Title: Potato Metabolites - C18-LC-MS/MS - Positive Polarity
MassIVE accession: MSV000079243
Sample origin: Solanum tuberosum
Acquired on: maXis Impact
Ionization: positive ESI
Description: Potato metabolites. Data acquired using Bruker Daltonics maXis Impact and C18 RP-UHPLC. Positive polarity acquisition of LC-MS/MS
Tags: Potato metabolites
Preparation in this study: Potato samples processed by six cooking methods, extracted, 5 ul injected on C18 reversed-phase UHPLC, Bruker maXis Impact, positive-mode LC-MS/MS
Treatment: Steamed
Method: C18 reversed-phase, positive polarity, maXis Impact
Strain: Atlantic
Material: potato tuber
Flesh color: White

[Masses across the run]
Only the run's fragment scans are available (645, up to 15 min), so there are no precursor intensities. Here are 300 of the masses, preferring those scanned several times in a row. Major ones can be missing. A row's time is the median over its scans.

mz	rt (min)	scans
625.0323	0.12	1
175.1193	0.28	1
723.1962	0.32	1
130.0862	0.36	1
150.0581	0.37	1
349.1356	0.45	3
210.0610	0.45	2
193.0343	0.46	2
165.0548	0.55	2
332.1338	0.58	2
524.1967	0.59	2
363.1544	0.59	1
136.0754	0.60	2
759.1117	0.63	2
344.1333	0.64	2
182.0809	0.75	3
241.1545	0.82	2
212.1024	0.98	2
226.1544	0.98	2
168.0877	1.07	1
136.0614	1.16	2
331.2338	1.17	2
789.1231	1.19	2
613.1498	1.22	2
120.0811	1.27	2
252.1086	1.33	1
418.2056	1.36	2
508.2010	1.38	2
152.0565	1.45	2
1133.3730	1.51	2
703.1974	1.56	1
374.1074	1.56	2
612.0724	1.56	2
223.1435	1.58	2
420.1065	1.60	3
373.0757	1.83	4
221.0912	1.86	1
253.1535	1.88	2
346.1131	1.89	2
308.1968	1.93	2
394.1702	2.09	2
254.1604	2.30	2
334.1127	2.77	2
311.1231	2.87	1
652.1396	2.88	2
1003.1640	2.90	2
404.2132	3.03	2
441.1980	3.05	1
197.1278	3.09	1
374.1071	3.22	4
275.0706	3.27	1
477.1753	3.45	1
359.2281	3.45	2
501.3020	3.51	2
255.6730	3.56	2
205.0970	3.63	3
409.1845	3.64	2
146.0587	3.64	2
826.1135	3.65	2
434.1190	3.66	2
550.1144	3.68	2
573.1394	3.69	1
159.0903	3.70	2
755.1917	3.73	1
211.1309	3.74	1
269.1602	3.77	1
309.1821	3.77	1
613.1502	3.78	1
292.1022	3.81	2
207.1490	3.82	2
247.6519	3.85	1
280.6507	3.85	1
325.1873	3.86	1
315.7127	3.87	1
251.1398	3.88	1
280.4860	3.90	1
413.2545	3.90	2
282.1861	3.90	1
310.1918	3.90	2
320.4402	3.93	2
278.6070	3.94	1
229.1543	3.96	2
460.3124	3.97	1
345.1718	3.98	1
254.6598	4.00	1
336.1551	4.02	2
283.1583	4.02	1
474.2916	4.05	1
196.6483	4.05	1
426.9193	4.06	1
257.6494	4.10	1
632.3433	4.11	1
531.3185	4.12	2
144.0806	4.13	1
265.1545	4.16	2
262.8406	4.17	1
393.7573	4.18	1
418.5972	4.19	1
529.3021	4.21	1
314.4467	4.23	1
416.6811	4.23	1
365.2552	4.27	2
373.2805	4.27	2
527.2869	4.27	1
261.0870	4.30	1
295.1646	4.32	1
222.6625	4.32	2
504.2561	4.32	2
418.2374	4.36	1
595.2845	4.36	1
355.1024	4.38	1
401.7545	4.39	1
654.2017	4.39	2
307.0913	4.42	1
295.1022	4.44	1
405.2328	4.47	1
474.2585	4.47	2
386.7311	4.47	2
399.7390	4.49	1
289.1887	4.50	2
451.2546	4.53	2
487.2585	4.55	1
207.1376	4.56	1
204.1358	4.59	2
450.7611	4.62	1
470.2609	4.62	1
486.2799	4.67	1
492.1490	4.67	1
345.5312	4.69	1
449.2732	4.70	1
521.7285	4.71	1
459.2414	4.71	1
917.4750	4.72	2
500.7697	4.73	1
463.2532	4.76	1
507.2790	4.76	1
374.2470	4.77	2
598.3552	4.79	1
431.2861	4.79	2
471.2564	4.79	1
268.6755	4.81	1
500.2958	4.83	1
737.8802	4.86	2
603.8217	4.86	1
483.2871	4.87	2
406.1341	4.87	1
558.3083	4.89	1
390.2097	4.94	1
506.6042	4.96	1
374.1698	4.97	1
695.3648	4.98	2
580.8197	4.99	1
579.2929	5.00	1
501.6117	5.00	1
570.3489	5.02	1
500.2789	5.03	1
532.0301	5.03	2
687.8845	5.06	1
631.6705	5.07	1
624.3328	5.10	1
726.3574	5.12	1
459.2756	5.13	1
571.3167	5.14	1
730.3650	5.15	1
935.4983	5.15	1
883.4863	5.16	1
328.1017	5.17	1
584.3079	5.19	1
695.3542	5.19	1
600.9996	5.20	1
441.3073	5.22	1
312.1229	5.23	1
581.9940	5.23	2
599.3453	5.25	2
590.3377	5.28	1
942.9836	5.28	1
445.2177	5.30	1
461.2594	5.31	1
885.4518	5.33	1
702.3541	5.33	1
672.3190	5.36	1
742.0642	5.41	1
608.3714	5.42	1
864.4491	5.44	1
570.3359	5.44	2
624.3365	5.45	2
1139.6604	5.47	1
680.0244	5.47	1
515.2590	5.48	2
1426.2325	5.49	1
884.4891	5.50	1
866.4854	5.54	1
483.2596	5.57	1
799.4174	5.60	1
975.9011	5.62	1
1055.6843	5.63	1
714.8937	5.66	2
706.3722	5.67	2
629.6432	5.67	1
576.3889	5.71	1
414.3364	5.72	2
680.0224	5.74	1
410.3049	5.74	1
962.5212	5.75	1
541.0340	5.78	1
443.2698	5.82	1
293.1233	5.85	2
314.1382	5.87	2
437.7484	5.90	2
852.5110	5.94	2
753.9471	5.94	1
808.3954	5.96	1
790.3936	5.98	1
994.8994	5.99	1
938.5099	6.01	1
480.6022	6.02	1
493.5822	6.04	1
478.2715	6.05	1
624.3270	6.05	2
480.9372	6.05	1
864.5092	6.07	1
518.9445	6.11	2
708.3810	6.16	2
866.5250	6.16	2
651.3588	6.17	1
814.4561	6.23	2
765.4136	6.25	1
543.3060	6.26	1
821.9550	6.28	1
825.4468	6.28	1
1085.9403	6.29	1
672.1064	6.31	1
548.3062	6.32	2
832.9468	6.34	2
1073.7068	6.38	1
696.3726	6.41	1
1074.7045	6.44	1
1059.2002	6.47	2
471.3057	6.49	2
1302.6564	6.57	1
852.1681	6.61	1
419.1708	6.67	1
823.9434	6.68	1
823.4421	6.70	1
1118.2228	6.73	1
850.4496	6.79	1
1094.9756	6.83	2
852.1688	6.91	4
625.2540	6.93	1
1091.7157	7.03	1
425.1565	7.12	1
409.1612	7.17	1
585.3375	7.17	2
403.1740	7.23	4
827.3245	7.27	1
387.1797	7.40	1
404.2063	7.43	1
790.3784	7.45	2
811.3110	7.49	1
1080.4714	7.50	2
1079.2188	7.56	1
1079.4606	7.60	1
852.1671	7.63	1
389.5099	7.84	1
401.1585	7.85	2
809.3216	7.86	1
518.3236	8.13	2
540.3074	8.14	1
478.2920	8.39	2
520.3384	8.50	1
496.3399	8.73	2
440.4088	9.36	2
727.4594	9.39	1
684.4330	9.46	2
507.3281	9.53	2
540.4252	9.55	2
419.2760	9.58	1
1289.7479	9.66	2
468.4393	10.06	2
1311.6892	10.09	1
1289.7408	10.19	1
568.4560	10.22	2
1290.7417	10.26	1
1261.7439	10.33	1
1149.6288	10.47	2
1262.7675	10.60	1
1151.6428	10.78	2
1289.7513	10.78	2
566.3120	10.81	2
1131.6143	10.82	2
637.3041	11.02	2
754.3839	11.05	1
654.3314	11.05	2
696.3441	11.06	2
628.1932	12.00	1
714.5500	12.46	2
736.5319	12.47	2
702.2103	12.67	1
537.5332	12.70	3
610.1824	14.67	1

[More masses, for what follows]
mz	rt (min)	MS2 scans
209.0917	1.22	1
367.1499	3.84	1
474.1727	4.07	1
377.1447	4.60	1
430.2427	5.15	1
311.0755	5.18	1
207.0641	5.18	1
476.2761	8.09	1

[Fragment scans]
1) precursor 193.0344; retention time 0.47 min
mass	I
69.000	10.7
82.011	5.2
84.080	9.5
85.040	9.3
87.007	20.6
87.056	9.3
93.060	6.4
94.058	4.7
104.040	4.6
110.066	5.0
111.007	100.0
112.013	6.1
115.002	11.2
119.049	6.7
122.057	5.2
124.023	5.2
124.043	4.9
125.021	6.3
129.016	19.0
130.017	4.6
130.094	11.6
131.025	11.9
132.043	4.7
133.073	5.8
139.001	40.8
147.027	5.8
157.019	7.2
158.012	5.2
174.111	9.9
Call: Likely Citric acid, O=C(O)CC(O)(CC(=O)O)C(=O)O (C6H8O7, [M+H]+). Confidence 0.81. Likely class: Carboxylic acids and derivatives. This scan alone may not settle the call.
Fragment ions:
- 115.002 C4H3O4+
- 111.007 C5H3O3+
- 87.007 C3H3O3+
Structure candidates for C6H8O7 [M+H]+, most likely first:
- Citric acid, O=C(O)CC(O)(CC(=O)O)C(=O)O, p=0.81
- something else, p=0.19

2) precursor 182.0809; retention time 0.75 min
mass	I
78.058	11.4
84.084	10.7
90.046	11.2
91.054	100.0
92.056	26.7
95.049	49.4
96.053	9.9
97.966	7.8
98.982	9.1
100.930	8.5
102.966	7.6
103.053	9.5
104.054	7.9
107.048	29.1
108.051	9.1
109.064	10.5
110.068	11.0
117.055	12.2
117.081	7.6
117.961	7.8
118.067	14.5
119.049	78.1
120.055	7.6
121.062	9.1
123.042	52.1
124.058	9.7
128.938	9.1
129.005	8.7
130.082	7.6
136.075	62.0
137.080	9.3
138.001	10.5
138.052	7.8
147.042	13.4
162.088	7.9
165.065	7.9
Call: C9H11NO3, [M+H]+: Tyrosine or an isomer (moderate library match). c1cc(CC(N)C(=O)O)ccc1O.
Fragment ions:
- 136.075 C8H10NO+
- 119.049 C8H7O+
- 117.055 C5H9O3+
- 109.064 C7H9O+
- 107.048 C7H7O+
- 103.053 C8H7+
- 95.049 C6H7O+
- 91.054 C7H7+

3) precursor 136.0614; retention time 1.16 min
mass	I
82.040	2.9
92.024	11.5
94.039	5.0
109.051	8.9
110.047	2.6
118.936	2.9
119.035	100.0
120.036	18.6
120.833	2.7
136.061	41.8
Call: Adenine, C5H5N5, [M+H]+, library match (level 2). SMILES Nc1ncnc2[nH]cnc12 Regioisomers cannot be ruled out by MS2.
Fragment ions:
- 136.061 C5H6N5+ precursor
- 119.035 C5H3N4+
- 109.051 C4H5N4+
- 94.039 C4H4N3+
- 92.024 C4H2N3+
- 82.040 C3H4N3+

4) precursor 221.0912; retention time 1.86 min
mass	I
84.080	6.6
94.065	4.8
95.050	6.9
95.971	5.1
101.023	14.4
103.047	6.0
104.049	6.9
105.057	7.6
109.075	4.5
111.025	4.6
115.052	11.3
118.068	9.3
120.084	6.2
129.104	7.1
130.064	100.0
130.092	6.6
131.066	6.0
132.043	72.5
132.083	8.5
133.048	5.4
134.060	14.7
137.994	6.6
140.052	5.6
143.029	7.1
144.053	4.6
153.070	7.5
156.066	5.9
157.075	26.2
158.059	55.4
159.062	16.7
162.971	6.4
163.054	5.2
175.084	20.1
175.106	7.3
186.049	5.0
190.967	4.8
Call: [M+H]+ of C11H12N2O3; best candidate, uncertain: Oxindolylalanine, NC(CC1C(=O)Nc2ccccc21)C(=O)O. Confidence 0.51.
Fragment ions:
- 158.059 C10H8NO+
- 157.075 C10H9N2+
- 156.066 C7H10NO3+
- 134.060 C8H8NO+
- 132.043 C8H6NO+
- 130.064 C9H8N+
- 109.075 C6H9N2+
- 104.049 C7H6N+
- 101.023 C4H5O3+
- 95.050 C6H7O+
- 94.065 C6H8N+
- 84.080 C5H10N+
Structure candidates for C11H12N2O3 [M+H]+, most likely first:
- Oxindolylalanine, NC(CC1C(=O)Nc2ccccc21)C(=O)O, p=0.51
- 2-amino-3-(3-hydroxyindol-3-yl)propanoic acid, NC(CC1(O)C=Nc2ccccc21)C(=O)O, p=0.03
- NC1CC2(O)C(O)c3ccccc3N2C1=O (in silico), p=0.03
- something else, p=0.43

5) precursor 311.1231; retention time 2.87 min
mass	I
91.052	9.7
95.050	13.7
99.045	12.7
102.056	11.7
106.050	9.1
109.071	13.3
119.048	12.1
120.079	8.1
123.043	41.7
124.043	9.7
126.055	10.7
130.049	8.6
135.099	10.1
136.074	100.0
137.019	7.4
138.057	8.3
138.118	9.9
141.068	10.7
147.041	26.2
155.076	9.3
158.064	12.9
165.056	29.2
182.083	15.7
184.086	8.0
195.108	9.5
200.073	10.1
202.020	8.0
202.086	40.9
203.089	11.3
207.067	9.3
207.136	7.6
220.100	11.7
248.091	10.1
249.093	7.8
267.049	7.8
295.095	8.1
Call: [M+H]+ of C14H18N2O6; probably Glutamyltyrosine, NC(CCC(=O)NC(Cc1ccc(O)cc1)C(=O)O)C(=O)O or a near isomer. Confidence 0.74.
Fragment ions:
- 248.091 C13H14NO4+
- 207.136 C13H19O2+
- 202.086 C12H12NO2+
- 182.083 C12H10N2+•
- 165.056 C12H7N+•
- 141.068 C11H9+
- 137.019 C2H5N2O5+
- 136.074 C8H10NO+
- 130.049 C5H8NO3+
- 126.055 C6H8NO2+
- 123.043 C7H7O2+
- 119.048 C8H7O+
- 106.050 C3H8NO3+
- 95.050 C6H7O+
Structure candidates for C14H18N2O6 [M+H]+, most likely first:
- Glutamyltyrosine, NC(CCC(=O)NC(Cc1ccc(O)cc1)C(=O)O)C(=O)O, p=0.45
- alpha-Glutamyl-Tyrosine, NC(CCC(=O)O)C(=O)NC(Cc1ccc(O)cc1)C(=O)O, p=0.09
- tyrosylglutamic acid, NC(Cc1ccc(O)cc1)C(=O)NC(CCC(=O)O)C(=O)O, p=0.08
- something else, p=0.38

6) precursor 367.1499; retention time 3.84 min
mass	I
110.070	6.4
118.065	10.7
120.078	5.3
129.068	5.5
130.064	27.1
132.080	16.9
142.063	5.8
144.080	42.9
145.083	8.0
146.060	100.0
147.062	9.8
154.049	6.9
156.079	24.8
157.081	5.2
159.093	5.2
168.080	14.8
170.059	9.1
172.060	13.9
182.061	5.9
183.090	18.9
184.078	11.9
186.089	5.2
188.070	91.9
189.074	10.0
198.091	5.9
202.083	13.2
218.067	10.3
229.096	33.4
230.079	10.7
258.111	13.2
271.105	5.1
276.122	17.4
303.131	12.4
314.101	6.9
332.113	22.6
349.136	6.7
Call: Tentative: 1-beta-D-Glucopyranosyl-L-tryptophan (C17H22N2O7, [M+H]+), NC(Cc1cn(C2OC(CO)C(O)C(O)C2O)c2ccccc12)C(=O)O, or a close isomer.
Fragment ions:
- 332.113 C17H18NO6+
- 314.101 C17H16NO5+
- 303.131 C13H21NO7+•
- 276.122 C15H18NO4+
- 258.111 C15H16NO3+
- 230.079 C10H14O6+•
- 229.096 C13H13N2O2+
- 218.067 C11H10N2O3+•
- 198.091 C13H12NO+
- 188.070 C11H10NO2+
- 183.090 C12H11N2+
- 172.060 C7H10NO4+
- 170.059 C11H8NO+
- 168.080 C12H10N+
- 156.079 C11H10N+
- 154.049 C7H8NO3+
- 146.060 C9H8NO+
- 144.080 C10H10N+
- 132.080 C9H10N+
- 130.064 C9H8N+
- 118.065 C8H8N+

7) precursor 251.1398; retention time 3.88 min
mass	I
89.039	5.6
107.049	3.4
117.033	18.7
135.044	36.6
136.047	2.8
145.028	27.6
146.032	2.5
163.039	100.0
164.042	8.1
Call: Likely Caffeoyl putrescin, NCCCCNC(=O)C=Cc1ccc(O)c(O)c1 (C13H18N2O3, [M+H]+). Confidence 0.88. Likely class: Cinnamic acids and derivatives.
Fragment ions:
- 163.039 C9H7O3+ caffeoyl acylium
- 135.044 C8H7O2+ (*C=Cc1ccc(O)c(O)c1)
- 117.033 C8H5O+
- 89.039 C7H5+
Structure candidates for C13H18N2O3 [M+H]+, most likely first:
- Caffeoyl putrescin, NCCCCNC(=O)C=Cc1ccc(O)c(O)c1, p=0.88
- something else, p=0.12

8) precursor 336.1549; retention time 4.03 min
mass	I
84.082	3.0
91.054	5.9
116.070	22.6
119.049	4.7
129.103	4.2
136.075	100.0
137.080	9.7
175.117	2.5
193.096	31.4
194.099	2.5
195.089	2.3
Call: [M+H]+ of C16H21N3O5; a weak lead is Gly-Tyr-Pro, NCC(=O)NC(Cc1ccc(O)cc1)C(=O)N1CCCC1C(=O)O or something close to it. Confidence 0.51. Likely class: Carboxylic acids and derivatives.
Fragment ions:
- 193.096 C10H13N2O2+
- 136.075 C8H10NO+
- 119.049 C8H7O+
- 116.070 C5H10NO2+
- 91.054 C7H7+
Structure candidates for C16H21N3O5 [M+H]+, most likely first:
- Gly-Tyr-Pro, NCC(=O)NC(Cc1ccc(O)cc1)C(=O)N1CCCC1C(=O)O, p=0.43
- Tyr-Gly-Pro, NC(Cc1ccc(O)cc1)C(=O)NCC(=O)N1CCCC1C(=O)O, p=0.05
- something else, p=0.52

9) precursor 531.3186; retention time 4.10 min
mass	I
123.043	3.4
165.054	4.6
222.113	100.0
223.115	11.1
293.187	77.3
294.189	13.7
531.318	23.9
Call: Likely Kukoamine A, O=C(CCc1ccc(O)c(O)c1)NCCCNCCCCNCCCNC(=O)CCc1ccc(O)c(O)c1 (C28H42N4O6, [M+H]+). Confidence 0.80.
Fragment ions:
- 531.318 C28H43N4O6+ precursor
- 293.187 C19H23N3+•
- 222.113 C15H14N2+•
- 165.054 C9H9O3+ (*C(=O)CCc1ccc(O)c(O)c1)
Structure candidates for C28H42N4O6 [M+H]+, most likely first:
- Kukoamine A, O=C(CCc1ccc(O)c(O)c1)NCCCNCCCCNCCCNC(=O)CCc1ccc(O)c(O)c1, p=0.80
- Kukoamine B, NCCCN(CCCCNCCCNC(=O)CCc1ccc(O)c(O)c1)C(=O)CCc1ccc(O)c(O)c1, p=0.14
- something else, p=0.06

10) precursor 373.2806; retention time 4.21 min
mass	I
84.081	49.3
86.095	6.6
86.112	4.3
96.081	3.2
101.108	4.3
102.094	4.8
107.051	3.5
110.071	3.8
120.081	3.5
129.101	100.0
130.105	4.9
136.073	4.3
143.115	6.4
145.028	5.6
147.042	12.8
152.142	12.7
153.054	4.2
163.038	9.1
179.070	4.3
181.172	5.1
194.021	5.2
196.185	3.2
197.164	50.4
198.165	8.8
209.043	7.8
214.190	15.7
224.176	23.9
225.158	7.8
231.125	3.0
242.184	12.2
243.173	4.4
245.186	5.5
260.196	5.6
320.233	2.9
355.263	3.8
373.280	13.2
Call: [M+H]+ of C18H36N4O4; a weak lead is Leu-Lys-Leu, CC(C)CC(N)C(=O)NC(CCCCN)C(=O)NC(CC(C)C)C(=O)O or something close to it. Confidence 0.52. Likely class: Polypeptides.
Fragment ions:
- 373.280 C18H37N4O4+ precursor
- 260.196 C12H26N3O3+
- 245.186 C12H25N2O3+
- 242.184 C12H24N3O2+
- 225.158 C12H21N2O2+
- 214.190 C11H24N3O+
- 197.164 C11H21N2O+
- 179.070 C10H11O3+
- 163.038 C9H7O3+
- 153.054 C8H9O3+
- 152.142 C10H18N+
- 147.042 C7H5N3O+•
- 145.028 C9H5O2+
- 101.108 C5H13N2+
- 86.095 C5H12N+
- 84.081 C5H10N+

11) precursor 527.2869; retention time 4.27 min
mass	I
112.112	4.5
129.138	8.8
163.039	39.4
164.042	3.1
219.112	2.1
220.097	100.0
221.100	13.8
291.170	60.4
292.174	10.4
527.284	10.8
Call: [M+H]+ of C28H38N4O6; best candidate, uncertain: O=C(C=Cc1ccc(O)c(O)c1)NCCCNCCCCNCCCNC(=O)C=Cc1ccc(O)c(O)c1. Confidence 0.64.
Fragment ions:
- 527.284 C28H39N4O6+ precursor
- 291.170 C16H23N2O3+
- 220.097 C12H14NO3+
- 163.039 C9H7O3+
- 129.138 C7H17N2+
- 112.112 C7H14N+
Structure candidates for C28H38N4O6 [M+H]+, most likely first:
- O=C(C=Cc1ccc(O)c(O)c1)NCCCNCCCCNCCCNC(=O)C=Cc1ccc(O)c(O)c1, p=0.64
- NCCCNCCCCN(CCCNC(=O)C=Cc1ccc(O)c(O)c1)C(=O)C=Cc1ccc(O)c(O)c1, p=0.04
- NCCCN(CCCCN(CCCN)C(=O)C=Cc1ccc(O)c(O)c1)C(=O)C=Cc1ccc(O)c(O)c1, p=0.04
- something else, p=0.28

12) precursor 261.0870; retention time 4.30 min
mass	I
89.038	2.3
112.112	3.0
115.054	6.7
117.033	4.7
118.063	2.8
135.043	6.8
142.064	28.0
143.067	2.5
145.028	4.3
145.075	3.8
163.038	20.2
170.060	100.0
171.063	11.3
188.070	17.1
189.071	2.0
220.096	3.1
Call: [M+H]+ of C13H12N2O4; best candidate, uncertain: O=C(O)C1Cc2c([nH]c3ccccc23)C(C(=O)O)N1. Confidence 0.58.
Fragment ions:
- 188.070 C11H10NO2+
- 170.060 C11H8NO+
- 163.038 C9H7O3+
- 145.028 C9H5O2+
- 142.064 C10H8N+
- 135.043 C8H7O2+
- 117.033 C8H5O+
- 115.054 C9H7+
Structure candidates for C13H12N2O4 [M+H]+, most likely first:
- O=C(O)C1Cc2c([nH]c3ccccc23)C(C(=O)O)N1, p=0.58
- something else, p=0.42

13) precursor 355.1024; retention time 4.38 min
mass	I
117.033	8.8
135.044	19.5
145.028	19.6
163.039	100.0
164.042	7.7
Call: [M+H]+, C16H18O9, O=C(C=Cc1ccc(O)c(O)c1)OC1CC(O)(C(=O)O)CC(O)C1O, Chlorogenic Acid [level 2] Could also be Cryptochlorogenic acid (O=C(C=Cc1ccc(O)c(O)c1)OC1C(O)CC(O)(C(=O)O)CC1O).
Fragment ions:
- 163.039 C9H7O3+
- 145.028 C9H5O2+
- 135.044 C8H7O2+
- 117.033 C8H5O+

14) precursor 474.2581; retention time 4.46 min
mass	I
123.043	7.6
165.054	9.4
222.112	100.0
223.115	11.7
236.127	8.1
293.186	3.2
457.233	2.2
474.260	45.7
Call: Likely Di-dihydrocaffeoyl spermidine, O=C(CCc1ccc(O)c(O)c1)NCCCCNCCCNC(=O)CCc1ccc(O)c(O)c1 (C25H35N3O6, [M+H]+). Confidence 0.81. Likely class: Phenols.
Fragment ions:
- 474.260 C25H36N3O6+ precursor
- 236.127 C13H18NO3+ (*CCCCNC(=O)CCc1ccc(O)c(O)c1)
- 222.112 C12H16NO3+ (*CCCNC(=O)CCc1ccc(O)c(O)c1)
- 165.054 C9H9O3+ (*C(=O)CCc1ccc(O)c(O)c1)
- 123.043 C7H7O2+ (*Cc1ccc(O)c(O)c1)
Structure candidates for C25H35N3O6 [M+H]+, most likely first:
- Di-dihydrocaffeoyl spermidine, O=C(CCc1ccc(O)c(O)c1)NCCCCNCCCNC(=O)CCc1ccc(O)c(O)c1, p=0.81
- NCCCCN(CCCNC(=O)CCc1ccc(O)c(O)c1)C(=O)CCc1ccc(O)c(O)c1, p=0.06
- NCCCNCCCCN(C(=O)CCc1ccc(O)c(O)c1)C(=O)CCc1ccc(O)c(O)c1, p=0.03
- NCCCN(CCCCNC(=O)CCc1ccc(O)c(O)c1)C(=O)CCc1ccc(O)c(O)c1, p=0.03
- something else, p=0.07

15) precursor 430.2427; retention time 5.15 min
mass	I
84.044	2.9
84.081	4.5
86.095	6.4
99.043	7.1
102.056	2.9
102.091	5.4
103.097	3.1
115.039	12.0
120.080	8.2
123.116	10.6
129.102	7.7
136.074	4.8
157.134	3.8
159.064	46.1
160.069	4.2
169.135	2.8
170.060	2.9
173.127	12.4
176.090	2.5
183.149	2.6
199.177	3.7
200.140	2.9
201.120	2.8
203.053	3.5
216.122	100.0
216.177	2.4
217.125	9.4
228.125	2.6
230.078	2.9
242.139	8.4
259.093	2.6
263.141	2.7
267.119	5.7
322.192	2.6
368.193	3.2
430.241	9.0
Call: Likely COC(=O)CCC(=O)OCCN1C(C)(C)CC(OC(=O)CCC(=O)OC)CC1(C)C (C21H35NO8, [M+H]+). Confidence 0.75.
Fragment ions:
- 430.241 C21H36NO8+ precursor
- 242.139 C12H20NO4+
- 216.122 C10H18NO4+
- 159.064 C7H11O4+ (*CCOC(=O)CCC(=O)OC)
- 136.074 C8H10NO+
- 123.116 C9H15+
- 115.039 C5H7O3+ (*C(=O)CCC(=O)OC)
- 102.091 C5H12NO+
- 99.043 C5H7O2+
- 86.095 C5H12N+
- 84.081 C5H10N+ tetrahydropyridinium (piperidine type)
Structure candidates for C21H35NO8 [M+H]+, most likely first:
- COC(=O)CCC(=O)OCCN1C(C)(C)CC(OC(=O)CCC(=O)OC)CC1(C)C, p=0.75
- something else, p=0.25

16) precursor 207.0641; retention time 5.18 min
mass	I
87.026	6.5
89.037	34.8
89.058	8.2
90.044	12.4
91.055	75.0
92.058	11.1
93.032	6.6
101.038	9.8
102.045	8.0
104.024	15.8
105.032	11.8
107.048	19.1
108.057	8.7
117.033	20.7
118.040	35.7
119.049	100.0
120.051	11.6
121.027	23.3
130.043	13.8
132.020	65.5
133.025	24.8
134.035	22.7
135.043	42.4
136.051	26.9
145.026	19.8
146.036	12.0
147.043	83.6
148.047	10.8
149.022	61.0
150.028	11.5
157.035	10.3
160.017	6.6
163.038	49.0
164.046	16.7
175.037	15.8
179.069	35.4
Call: Likely Sinapic acid, COc1cc(C=CC(=O)O)cc(OC)c1O (C11H12O5, [M+H-H2O]+). Confidence 0.73. Likely class: Cinnamic acids and derivatives.
Fragment ions:
- 179.069 C10H11O3+
- 164.046 C9H8O3+•
- 163.038 C9H7O3+ caffeoyl acylium
- 149.022 C8H5O3+
- 147.043 C9H7O2+ coumaroyl acylium
- 146.036 C9H6O2+•
- 136.051 C8H8O2+•
- 135.043 C8H7O2+
- 121.027 C7H5O2+
- 119.049 C8H7O+
- 118.040 C8H6O+•
- 117.033 C8H5O+
- 107.048 C7H7O+
- 101.038 C8H5+
- 89.037 C7H5+
Structure candidates for C11H12O5 [M+H-H2O]+, most likely first:
- Sinapic acid, COc1cc(C=CC(=O)O)cc(OC)c1O, p=0.73
- something else, p=0.27

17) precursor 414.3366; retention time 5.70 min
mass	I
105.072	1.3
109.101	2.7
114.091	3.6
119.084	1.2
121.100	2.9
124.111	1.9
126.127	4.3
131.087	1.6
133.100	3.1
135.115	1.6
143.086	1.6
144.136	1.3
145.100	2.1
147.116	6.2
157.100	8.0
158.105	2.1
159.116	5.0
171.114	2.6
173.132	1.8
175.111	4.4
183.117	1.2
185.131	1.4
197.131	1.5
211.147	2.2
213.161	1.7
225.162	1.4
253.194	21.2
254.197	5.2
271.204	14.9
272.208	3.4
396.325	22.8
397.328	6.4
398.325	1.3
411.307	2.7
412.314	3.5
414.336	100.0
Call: Level 3: C27H43NO2 | [M+H]+ | Solasodine or isomer | CC1CCC2(NC1)OC1CC3C4CC=C5CC(O)CCC5(C)C4CCC3(C)C1C2C. (Lipids and lipid-like molecules > Steroids and steroid derivatives).
Fragment ions:
- 414.336 C27H44NO2+ precursor
- 396.325 C27H42NO+
- 271.204 C19H27O+
- 253.194 C19H25+
- 225.162 C17H21+
- 211.147 C16H19+
- 197.131 C15H17+
- 175.111 C12H15O+
- 173.132 C13H17+
- 159.116 C12H15+
- 157.100 C12H13+
- 147.116 C11H15+
- 145.100 C11H13+
- 143.086 C11H11+
- 135.115 C10H15+
- 133.100 C10H13+
- 126.127 C8H16N+
- 124.111 C8H14N+
- 121.100 C9H13+
- 114.091 C6H12NO+
- 109.101 C8H13+

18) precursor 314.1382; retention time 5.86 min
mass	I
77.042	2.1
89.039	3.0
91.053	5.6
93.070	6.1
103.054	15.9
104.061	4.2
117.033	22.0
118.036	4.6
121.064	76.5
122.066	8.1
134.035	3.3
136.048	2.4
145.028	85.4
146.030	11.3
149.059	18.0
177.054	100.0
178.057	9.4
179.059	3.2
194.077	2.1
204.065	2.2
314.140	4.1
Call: feruloyltyramine, C18H19NO4, [M+H]+, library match (level 2). SMILES COc1cc(C=CC(O)=NCCc2ccc(O)cc2)ccc1O. Class: Benzenoids / Phenols.
Fragment ions:
- 314.140 C18H20NO4+ precursor
- 177.054 C10H9O3+
- 149.059 C9H9O2+ (*C=Cc1ccc(O)c(OC)c1)
- 145.028 C9H5O2+
- 121.064 C8H9O+ (*CCc1ccc(O)cc1)
- 117.033 C8H5O+
- 103.054 C8H7+
- 93.070 C7H9+
- 91.053 C7H7+ benzyl/tropylium
- 89.039 C7H5+

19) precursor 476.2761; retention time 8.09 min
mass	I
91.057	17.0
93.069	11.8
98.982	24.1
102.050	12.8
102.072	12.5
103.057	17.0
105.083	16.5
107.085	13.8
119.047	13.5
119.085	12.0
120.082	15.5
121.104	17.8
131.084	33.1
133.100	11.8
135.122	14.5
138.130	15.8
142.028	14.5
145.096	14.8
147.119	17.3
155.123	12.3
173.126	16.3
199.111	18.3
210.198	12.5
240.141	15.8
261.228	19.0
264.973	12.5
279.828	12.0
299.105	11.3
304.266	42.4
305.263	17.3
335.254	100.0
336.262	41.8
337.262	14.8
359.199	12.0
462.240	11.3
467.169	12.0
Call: lysophosphatidylethanolamine; LPE 18:3; C23H42NO7P; [M+H]+.
Fragment ions:
- 199.111 C14H15O+
- 133.100 C10H13+
- 131.084 C10H11+
- 119.085 C9H11+
- 107.085 C8H11+
- 93.069 C7H9+

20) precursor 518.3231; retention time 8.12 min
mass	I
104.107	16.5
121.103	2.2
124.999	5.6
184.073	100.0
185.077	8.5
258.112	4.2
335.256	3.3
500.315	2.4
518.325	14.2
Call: Level 3: LPC 18:3 | C26H48NO7P | [M+H]+.
Fragment ions:
- 518.325 C26H49NO7P+ precursor
- 258.112 C15H16NO3+
- 184.073 C5H15NO4P+
- 124.999 C2H6O4P+
- 104.107 C5H14NO+

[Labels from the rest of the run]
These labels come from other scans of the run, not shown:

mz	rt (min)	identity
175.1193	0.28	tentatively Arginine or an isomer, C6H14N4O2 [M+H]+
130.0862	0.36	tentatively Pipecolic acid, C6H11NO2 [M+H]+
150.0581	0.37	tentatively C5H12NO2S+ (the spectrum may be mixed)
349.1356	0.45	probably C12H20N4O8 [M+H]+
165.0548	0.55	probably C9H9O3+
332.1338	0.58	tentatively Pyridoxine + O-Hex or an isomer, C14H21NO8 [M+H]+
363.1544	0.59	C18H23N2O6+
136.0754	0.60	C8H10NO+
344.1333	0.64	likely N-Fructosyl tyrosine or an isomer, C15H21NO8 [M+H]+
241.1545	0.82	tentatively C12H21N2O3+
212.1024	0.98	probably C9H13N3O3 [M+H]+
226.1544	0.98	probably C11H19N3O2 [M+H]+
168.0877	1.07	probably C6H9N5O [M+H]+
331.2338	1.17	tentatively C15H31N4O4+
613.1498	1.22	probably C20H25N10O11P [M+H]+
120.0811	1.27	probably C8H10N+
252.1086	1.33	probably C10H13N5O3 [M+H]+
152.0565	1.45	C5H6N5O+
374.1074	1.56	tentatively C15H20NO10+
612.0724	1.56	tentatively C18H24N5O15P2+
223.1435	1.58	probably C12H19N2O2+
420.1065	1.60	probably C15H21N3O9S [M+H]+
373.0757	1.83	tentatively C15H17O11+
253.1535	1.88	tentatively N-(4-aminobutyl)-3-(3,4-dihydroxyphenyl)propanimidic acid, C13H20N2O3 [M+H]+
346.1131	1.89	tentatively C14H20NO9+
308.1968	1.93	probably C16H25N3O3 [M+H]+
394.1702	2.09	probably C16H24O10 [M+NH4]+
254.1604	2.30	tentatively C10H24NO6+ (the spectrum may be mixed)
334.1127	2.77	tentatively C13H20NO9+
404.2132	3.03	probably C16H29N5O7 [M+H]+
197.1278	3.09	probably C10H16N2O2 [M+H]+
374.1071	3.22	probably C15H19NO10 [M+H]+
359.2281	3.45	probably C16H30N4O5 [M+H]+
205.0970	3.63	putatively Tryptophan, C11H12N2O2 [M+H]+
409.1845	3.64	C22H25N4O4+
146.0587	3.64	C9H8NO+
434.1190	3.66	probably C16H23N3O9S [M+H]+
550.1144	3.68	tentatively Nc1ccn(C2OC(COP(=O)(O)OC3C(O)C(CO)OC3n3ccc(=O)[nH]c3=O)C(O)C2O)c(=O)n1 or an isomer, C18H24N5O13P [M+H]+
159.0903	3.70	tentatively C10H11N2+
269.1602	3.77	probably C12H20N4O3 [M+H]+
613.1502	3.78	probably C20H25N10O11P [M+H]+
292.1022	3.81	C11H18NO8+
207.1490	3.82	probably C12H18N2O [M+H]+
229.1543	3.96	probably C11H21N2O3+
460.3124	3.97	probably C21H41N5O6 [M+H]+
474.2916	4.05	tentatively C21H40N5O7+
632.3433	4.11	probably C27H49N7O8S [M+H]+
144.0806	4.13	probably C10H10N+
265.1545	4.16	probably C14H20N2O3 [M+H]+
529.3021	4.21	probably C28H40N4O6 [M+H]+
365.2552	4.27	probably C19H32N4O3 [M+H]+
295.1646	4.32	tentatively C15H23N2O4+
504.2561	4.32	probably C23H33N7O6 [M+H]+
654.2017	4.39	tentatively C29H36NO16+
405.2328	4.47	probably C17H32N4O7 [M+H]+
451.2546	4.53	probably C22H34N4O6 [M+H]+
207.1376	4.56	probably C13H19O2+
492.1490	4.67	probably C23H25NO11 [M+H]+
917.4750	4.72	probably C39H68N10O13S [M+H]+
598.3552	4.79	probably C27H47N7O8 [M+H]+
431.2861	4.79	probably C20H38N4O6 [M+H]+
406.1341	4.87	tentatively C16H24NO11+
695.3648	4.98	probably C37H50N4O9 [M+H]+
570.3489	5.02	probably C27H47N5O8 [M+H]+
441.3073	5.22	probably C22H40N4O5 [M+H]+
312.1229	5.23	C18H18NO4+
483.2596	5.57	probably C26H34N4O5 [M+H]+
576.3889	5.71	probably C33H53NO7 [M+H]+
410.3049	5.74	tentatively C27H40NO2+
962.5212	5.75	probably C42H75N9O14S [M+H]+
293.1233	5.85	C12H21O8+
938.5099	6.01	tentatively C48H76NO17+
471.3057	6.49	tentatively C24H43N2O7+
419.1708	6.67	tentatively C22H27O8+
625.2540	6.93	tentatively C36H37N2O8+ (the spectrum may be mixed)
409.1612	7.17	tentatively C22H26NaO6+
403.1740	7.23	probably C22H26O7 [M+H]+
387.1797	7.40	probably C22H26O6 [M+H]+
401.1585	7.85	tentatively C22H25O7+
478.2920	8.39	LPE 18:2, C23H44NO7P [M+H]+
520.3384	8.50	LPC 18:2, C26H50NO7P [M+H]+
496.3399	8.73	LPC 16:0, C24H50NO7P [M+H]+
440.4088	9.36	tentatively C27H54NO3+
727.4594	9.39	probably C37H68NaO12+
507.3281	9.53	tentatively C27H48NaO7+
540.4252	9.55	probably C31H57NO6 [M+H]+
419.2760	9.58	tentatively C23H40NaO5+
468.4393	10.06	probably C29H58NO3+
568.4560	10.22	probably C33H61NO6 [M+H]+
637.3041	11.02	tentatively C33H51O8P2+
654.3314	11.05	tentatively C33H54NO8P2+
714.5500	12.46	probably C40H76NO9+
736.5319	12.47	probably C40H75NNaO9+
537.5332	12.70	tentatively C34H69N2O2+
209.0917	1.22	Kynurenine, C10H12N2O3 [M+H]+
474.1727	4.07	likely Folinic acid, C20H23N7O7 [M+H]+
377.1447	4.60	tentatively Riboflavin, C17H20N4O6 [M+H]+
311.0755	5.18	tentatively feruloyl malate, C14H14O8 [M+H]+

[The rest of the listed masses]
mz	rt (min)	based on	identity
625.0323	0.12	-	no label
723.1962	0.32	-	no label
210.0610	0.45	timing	probably [M+NH4]+ of the molecule that gives 193.0343 (likely Citric acid)
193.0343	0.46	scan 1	likely Citric acid, C6H8O7 [M+H]+
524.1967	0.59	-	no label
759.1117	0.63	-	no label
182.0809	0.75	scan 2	tentatively Tyrosine or an isomer, C9H11NO3 [M+H]+
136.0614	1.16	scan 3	putatively Adenine, C5H5N5 [M+H]+
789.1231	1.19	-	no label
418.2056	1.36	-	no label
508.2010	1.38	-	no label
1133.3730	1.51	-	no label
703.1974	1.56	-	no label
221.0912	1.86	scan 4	tentatively Oxindolylalanine, C11H12N2O3 [M+H]+
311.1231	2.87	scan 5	likely Glutamyltyrosine or an isomer, C14H18N2O6 [M+H]+
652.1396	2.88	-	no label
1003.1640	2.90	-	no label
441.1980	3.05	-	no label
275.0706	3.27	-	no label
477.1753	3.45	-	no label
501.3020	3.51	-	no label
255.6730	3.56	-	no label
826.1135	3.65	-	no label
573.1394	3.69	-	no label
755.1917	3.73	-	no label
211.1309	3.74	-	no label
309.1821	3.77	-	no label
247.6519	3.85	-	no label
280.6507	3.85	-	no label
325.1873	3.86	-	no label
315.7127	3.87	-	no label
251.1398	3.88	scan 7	likely Caffeoyl putrescin, C13H18N2O3 [M+H]+
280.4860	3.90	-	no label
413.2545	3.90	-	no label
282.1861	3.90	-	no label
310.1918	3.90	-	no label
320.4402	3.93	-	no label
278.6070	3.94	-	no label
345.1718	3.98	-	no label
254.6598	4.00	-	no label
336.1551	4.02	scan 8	tentatively Gly-Tyr-Pro or an isomer, C16H21N3O5 [M+H]+
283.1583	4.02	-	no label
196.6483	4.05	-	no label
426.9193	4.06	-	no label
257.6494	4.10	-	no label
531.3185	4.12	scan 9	likely Kukoamine A, C28H42N4O6 [M+H]+
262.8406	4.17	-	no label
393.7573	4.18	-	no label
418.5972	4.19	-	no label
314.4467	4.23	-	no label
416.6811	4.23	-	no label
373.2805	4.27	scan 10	tentatively Leu-Lys-Leu or an isomer, C18H36N4O4 [M+H]+
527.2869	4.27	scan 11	tentatively O=C(C=Cc1ccc(O)c(O)c1)NCCCNCCCCNCCCNC(=O)C=Cc1ccc(O)c(O)c1, C28H38N4O6 [M+H]+
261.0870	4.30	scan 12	tentatively O=C(O)C1Cc2c([nH]c3ccccc23)C(C(=O)O)N1, C13H12N2O4 [M+H]+
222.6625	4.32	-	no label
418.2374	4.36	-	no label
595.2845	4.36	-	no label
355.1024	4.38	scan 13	putatively Chlorogenic Acid or an isomer, C16H18O9 [M+H]+
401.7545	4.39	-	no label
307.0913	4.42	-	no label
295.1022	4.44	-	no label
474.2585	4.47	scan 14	likely Di-dihydrocaffeoyl spermidine, C25H35N3O6 [M+H]+
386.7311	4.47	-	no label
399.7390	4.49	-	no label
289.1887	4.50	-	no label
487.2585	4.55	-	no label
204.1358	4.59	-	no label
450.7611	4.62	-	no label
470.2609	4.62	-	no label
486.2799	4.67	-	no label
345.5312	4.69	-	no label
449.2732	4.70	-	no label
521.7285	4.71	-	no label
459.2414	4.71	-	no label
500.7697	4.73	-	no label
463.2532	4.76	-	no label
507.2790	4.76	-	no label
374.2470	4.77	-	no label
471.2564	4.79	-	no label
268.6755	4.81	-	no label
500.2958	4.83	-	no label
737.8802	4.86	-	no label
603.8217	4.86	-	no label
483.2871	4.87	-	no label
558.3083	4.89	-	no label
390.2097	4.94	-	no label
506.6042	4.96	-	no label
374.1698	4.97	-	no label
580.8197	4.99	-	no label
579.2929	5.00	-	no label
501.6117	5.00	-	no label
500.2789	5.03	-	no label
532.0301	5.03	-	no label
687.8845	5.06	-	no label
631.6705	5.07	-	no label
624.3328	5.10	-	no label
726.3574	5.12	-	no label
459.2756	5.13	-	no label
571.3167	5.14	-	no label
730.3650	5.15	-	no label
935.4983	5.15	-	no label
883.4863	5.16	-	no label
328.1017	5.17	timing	probably [M+NH4]+ of the molecule that gives 311.0755 (tentatively feruloyl malate)
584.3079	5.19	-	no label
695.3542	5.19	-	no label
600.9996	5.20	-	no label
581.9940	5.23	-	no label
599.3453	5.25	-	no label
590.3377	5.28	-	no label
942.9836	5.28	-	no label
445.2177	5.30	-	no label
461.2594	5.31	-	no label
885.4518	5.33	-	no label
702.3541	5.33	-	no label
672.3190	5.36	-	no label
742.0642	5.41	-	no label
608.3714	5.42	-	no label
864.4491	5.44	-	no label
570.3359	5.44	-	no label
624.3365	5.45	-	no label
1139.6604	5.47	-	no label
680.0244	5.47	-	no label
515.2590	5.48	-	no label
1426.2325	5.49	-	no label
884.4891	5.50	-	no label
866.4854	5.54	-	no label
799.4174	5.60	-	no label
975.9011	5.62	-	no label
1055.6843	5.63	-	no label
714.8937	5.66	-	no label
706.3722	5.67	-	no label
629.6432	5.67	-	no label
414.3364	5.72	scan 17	tentatively Solasodine or an isomer, C27H43NO2 [M+H]+
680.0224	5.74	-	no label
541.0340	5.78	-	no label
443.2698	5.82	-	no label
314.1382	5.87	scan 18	putatively feruloyltyramine, C18H19NO4 [M+H]+
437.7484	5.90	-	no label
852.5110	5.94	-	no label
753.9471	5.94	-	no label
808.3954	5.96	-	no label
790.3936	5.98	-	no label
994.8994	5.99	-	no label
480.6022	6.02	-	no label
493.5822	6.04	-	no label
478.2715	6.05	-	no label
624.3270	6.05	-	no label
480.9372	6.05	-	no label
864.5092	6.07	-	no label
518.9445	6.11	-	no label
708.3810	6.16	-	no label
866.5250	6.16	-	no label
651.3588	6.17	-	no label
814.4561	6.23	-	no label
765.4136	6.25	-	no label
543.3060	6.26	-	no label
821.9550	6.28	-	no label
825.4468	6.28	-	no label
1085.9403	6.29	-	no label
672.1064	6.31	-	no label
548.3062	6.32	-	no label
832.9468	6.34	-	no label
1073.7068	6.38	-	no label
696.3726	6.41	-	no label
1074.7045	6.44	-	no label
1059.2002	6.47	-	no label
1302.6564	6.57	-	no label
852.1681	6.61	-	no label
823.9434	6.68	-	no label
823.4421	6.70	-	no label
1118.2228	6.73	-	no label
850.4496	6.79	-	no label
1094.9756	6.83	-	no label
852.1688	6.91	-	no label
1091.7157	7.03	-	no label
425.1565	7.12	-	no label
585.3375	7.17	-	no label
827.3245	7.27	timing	probably [2M+Na]+ of the molecule that gives 403.1740 (C22H26O7)
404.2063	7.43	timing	probably [M+NH4]+ of the molecule that gives 387.1797 (C22H26O6)
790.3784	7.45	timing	probably [2M+NH4]+ of the molecule that gives 387.1797 (C22H26O6)
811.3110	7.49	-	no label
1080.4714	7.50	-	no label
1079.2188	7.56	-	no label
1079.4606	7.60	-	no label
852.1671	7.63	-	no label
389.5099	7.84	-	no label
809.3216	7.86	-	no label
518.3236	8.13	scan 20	LPC 18:3, C26H48NO7P [M+H]+
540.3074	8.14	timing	probably [M+Na]+ of the molecule that gives 518.3236 (LPC 18:3)
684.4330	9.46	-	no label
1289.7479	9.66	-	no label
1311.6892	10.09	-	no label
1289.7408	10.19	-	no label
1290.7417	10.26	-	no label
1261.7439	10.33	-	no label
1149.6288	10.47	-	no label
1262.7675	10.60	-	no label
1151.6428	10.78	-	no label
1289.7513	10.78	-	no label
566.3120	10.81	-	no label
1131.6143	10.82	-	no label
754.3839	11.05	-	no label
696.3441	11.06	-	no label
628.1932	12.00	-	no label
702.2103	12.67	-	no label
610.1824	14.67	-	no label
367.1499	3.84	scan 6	tentatively 1-beta-D-Glucopyranosyl-L-tryptophan or an isomer, C17H22N2O7 [M+H]+
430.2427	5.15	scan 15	likely COC(=O)CCC(=O)OCCN1C(C)(C)CC(OC(=O)CCC(=O)OC)CC1(C)C, C21H35NO8 [M+H]+, usually a lab contaminant
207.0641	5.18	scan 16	likely Sinapic acid, C11H12O5 [M+H-H2O]+
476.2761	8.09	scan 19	LPE 18:3, C23H42NO7P [M+H]+

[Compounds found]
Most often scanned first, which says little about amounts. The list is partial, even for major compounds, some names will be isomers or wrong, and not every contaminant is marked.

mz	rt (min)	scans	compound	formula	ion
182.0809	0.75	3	tentatively Tyrosine or an isomer	C9H11NO3	[M+H]+
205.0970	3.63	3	putatively Tryptophan	C11H12N2O2	[M+H]+
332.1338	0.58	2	tentatively Pyridoxine + O-Hex or an isomer	C14H21NO8	[M+H]+
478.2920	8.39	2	LPE 18:2	C23H44NO7P	[M+H]+
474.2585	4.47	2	likely Di-dihydrocaffeoyl spermidine	C25H35N3O6	[M+H]+
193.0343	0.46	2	likely Citric acid	C6H8O7	[M+H]+
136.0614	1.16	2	putatively Adenine	C5H5N5	[M+H]+
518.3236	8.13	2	LPC 18:3	C26H48NO7P	[M+H]+
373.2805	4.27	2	tentatively Leu-Lys-Leu or an isomer	C18H36N4O4	[M+H]+
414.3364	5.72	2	tentatively Solasodine or an isomer	C27H43NO2	[M+H]+
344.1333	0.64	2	likely N-Fructosyl tyrosine or an isomer	C15H21NO8	[M+H]+
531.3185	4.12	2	likely Kukoamine A	C28H42N4O6	[M+H]+
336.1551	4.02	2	tentatively Gly-Tyr-Pro or an isomer	C16H21N3O5	[M+H]+
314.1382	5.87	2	putatively feruloyltyramine	C18H19NO4	[M+H]+
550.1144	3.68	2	tentatively Nc1ccn(C2OC(COP(=O)(O)OC3C(O)C(CO)OC3n3ccc(=O)[nH]c3=O)C(O)C2O)c(=O)n1 or an isomer	C18H24N5O13P	[M+H]+
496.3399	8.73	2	LPC 16:0	C24H50NO7P	[M+H]+
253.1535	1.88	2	tentatively N-(4-aminobutyl)-3-(3,4-dihydroxyphenyl)propanimidic acid	C13H20N2O3	[M+H]+
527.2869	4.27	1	tentatively O=C(C=Cc1ccc(O)c(O)c1)NCCCNCCCCNCCCNC(=O)C=Cc1ccc(O)c(O)c1	C28H38N4O6	[M+H]+
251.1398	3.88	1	likely Caffeoyl putrescin	C13H18N2O3	[M+H]+
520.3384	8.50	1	LPC 18:2	C26H50NO7P	[M+H]+
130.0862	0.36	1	tentatively Pipecolic acid	C6H11NO2	[M+H]+
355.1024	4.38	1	putatively Chlorogenic Acid or an isomer	C16H18O9	[M+H]+
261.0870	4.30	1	tentatively O=C(O)C1Cc2c([nH]c3ccccc23)C(C(=O)O)N1	C13H12N2O4	[M+H]+
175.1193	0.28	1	tentatively Arginine or an isomer	C6H14N4O2	[M+H]+
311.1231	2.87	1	likely Glutamyltyrosine or an isomer	C14H18N2O6	[M+H]+
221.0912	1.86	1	tentatively Oxindolylalanine	C11H12N2O3	[M+H]+
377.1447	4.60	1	tentatively Riboflavin	C17H20N4O6	[M+H]+
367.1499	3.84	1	tentatively 1-beta-D-Glucopyranosyl-L-tryptophan or an isomer	C17H22N2O7	[M+H]+
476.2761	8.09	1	LPE 18:3	C23H42NO7P	[M+H]+
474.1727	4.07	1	likely Folinic acid	C20H23N7O7	[M+H]+
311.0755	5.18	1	tentatively feruloyl malate	C14H14O8	[M+H]+
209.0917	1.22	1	Kynurenine	C10H12N2O3	[M+H]+
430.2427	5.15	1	likely COC(=O)CCC(=O)OCCN1C(C)(C)CC(OC(=O)CCC(=O)OC)CC1(C)C, usually a lab contaminant	C21H35NO8	[M+H]+
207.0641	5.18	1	likely Sinapic acid	C11H12O5	[M+H-H2O]+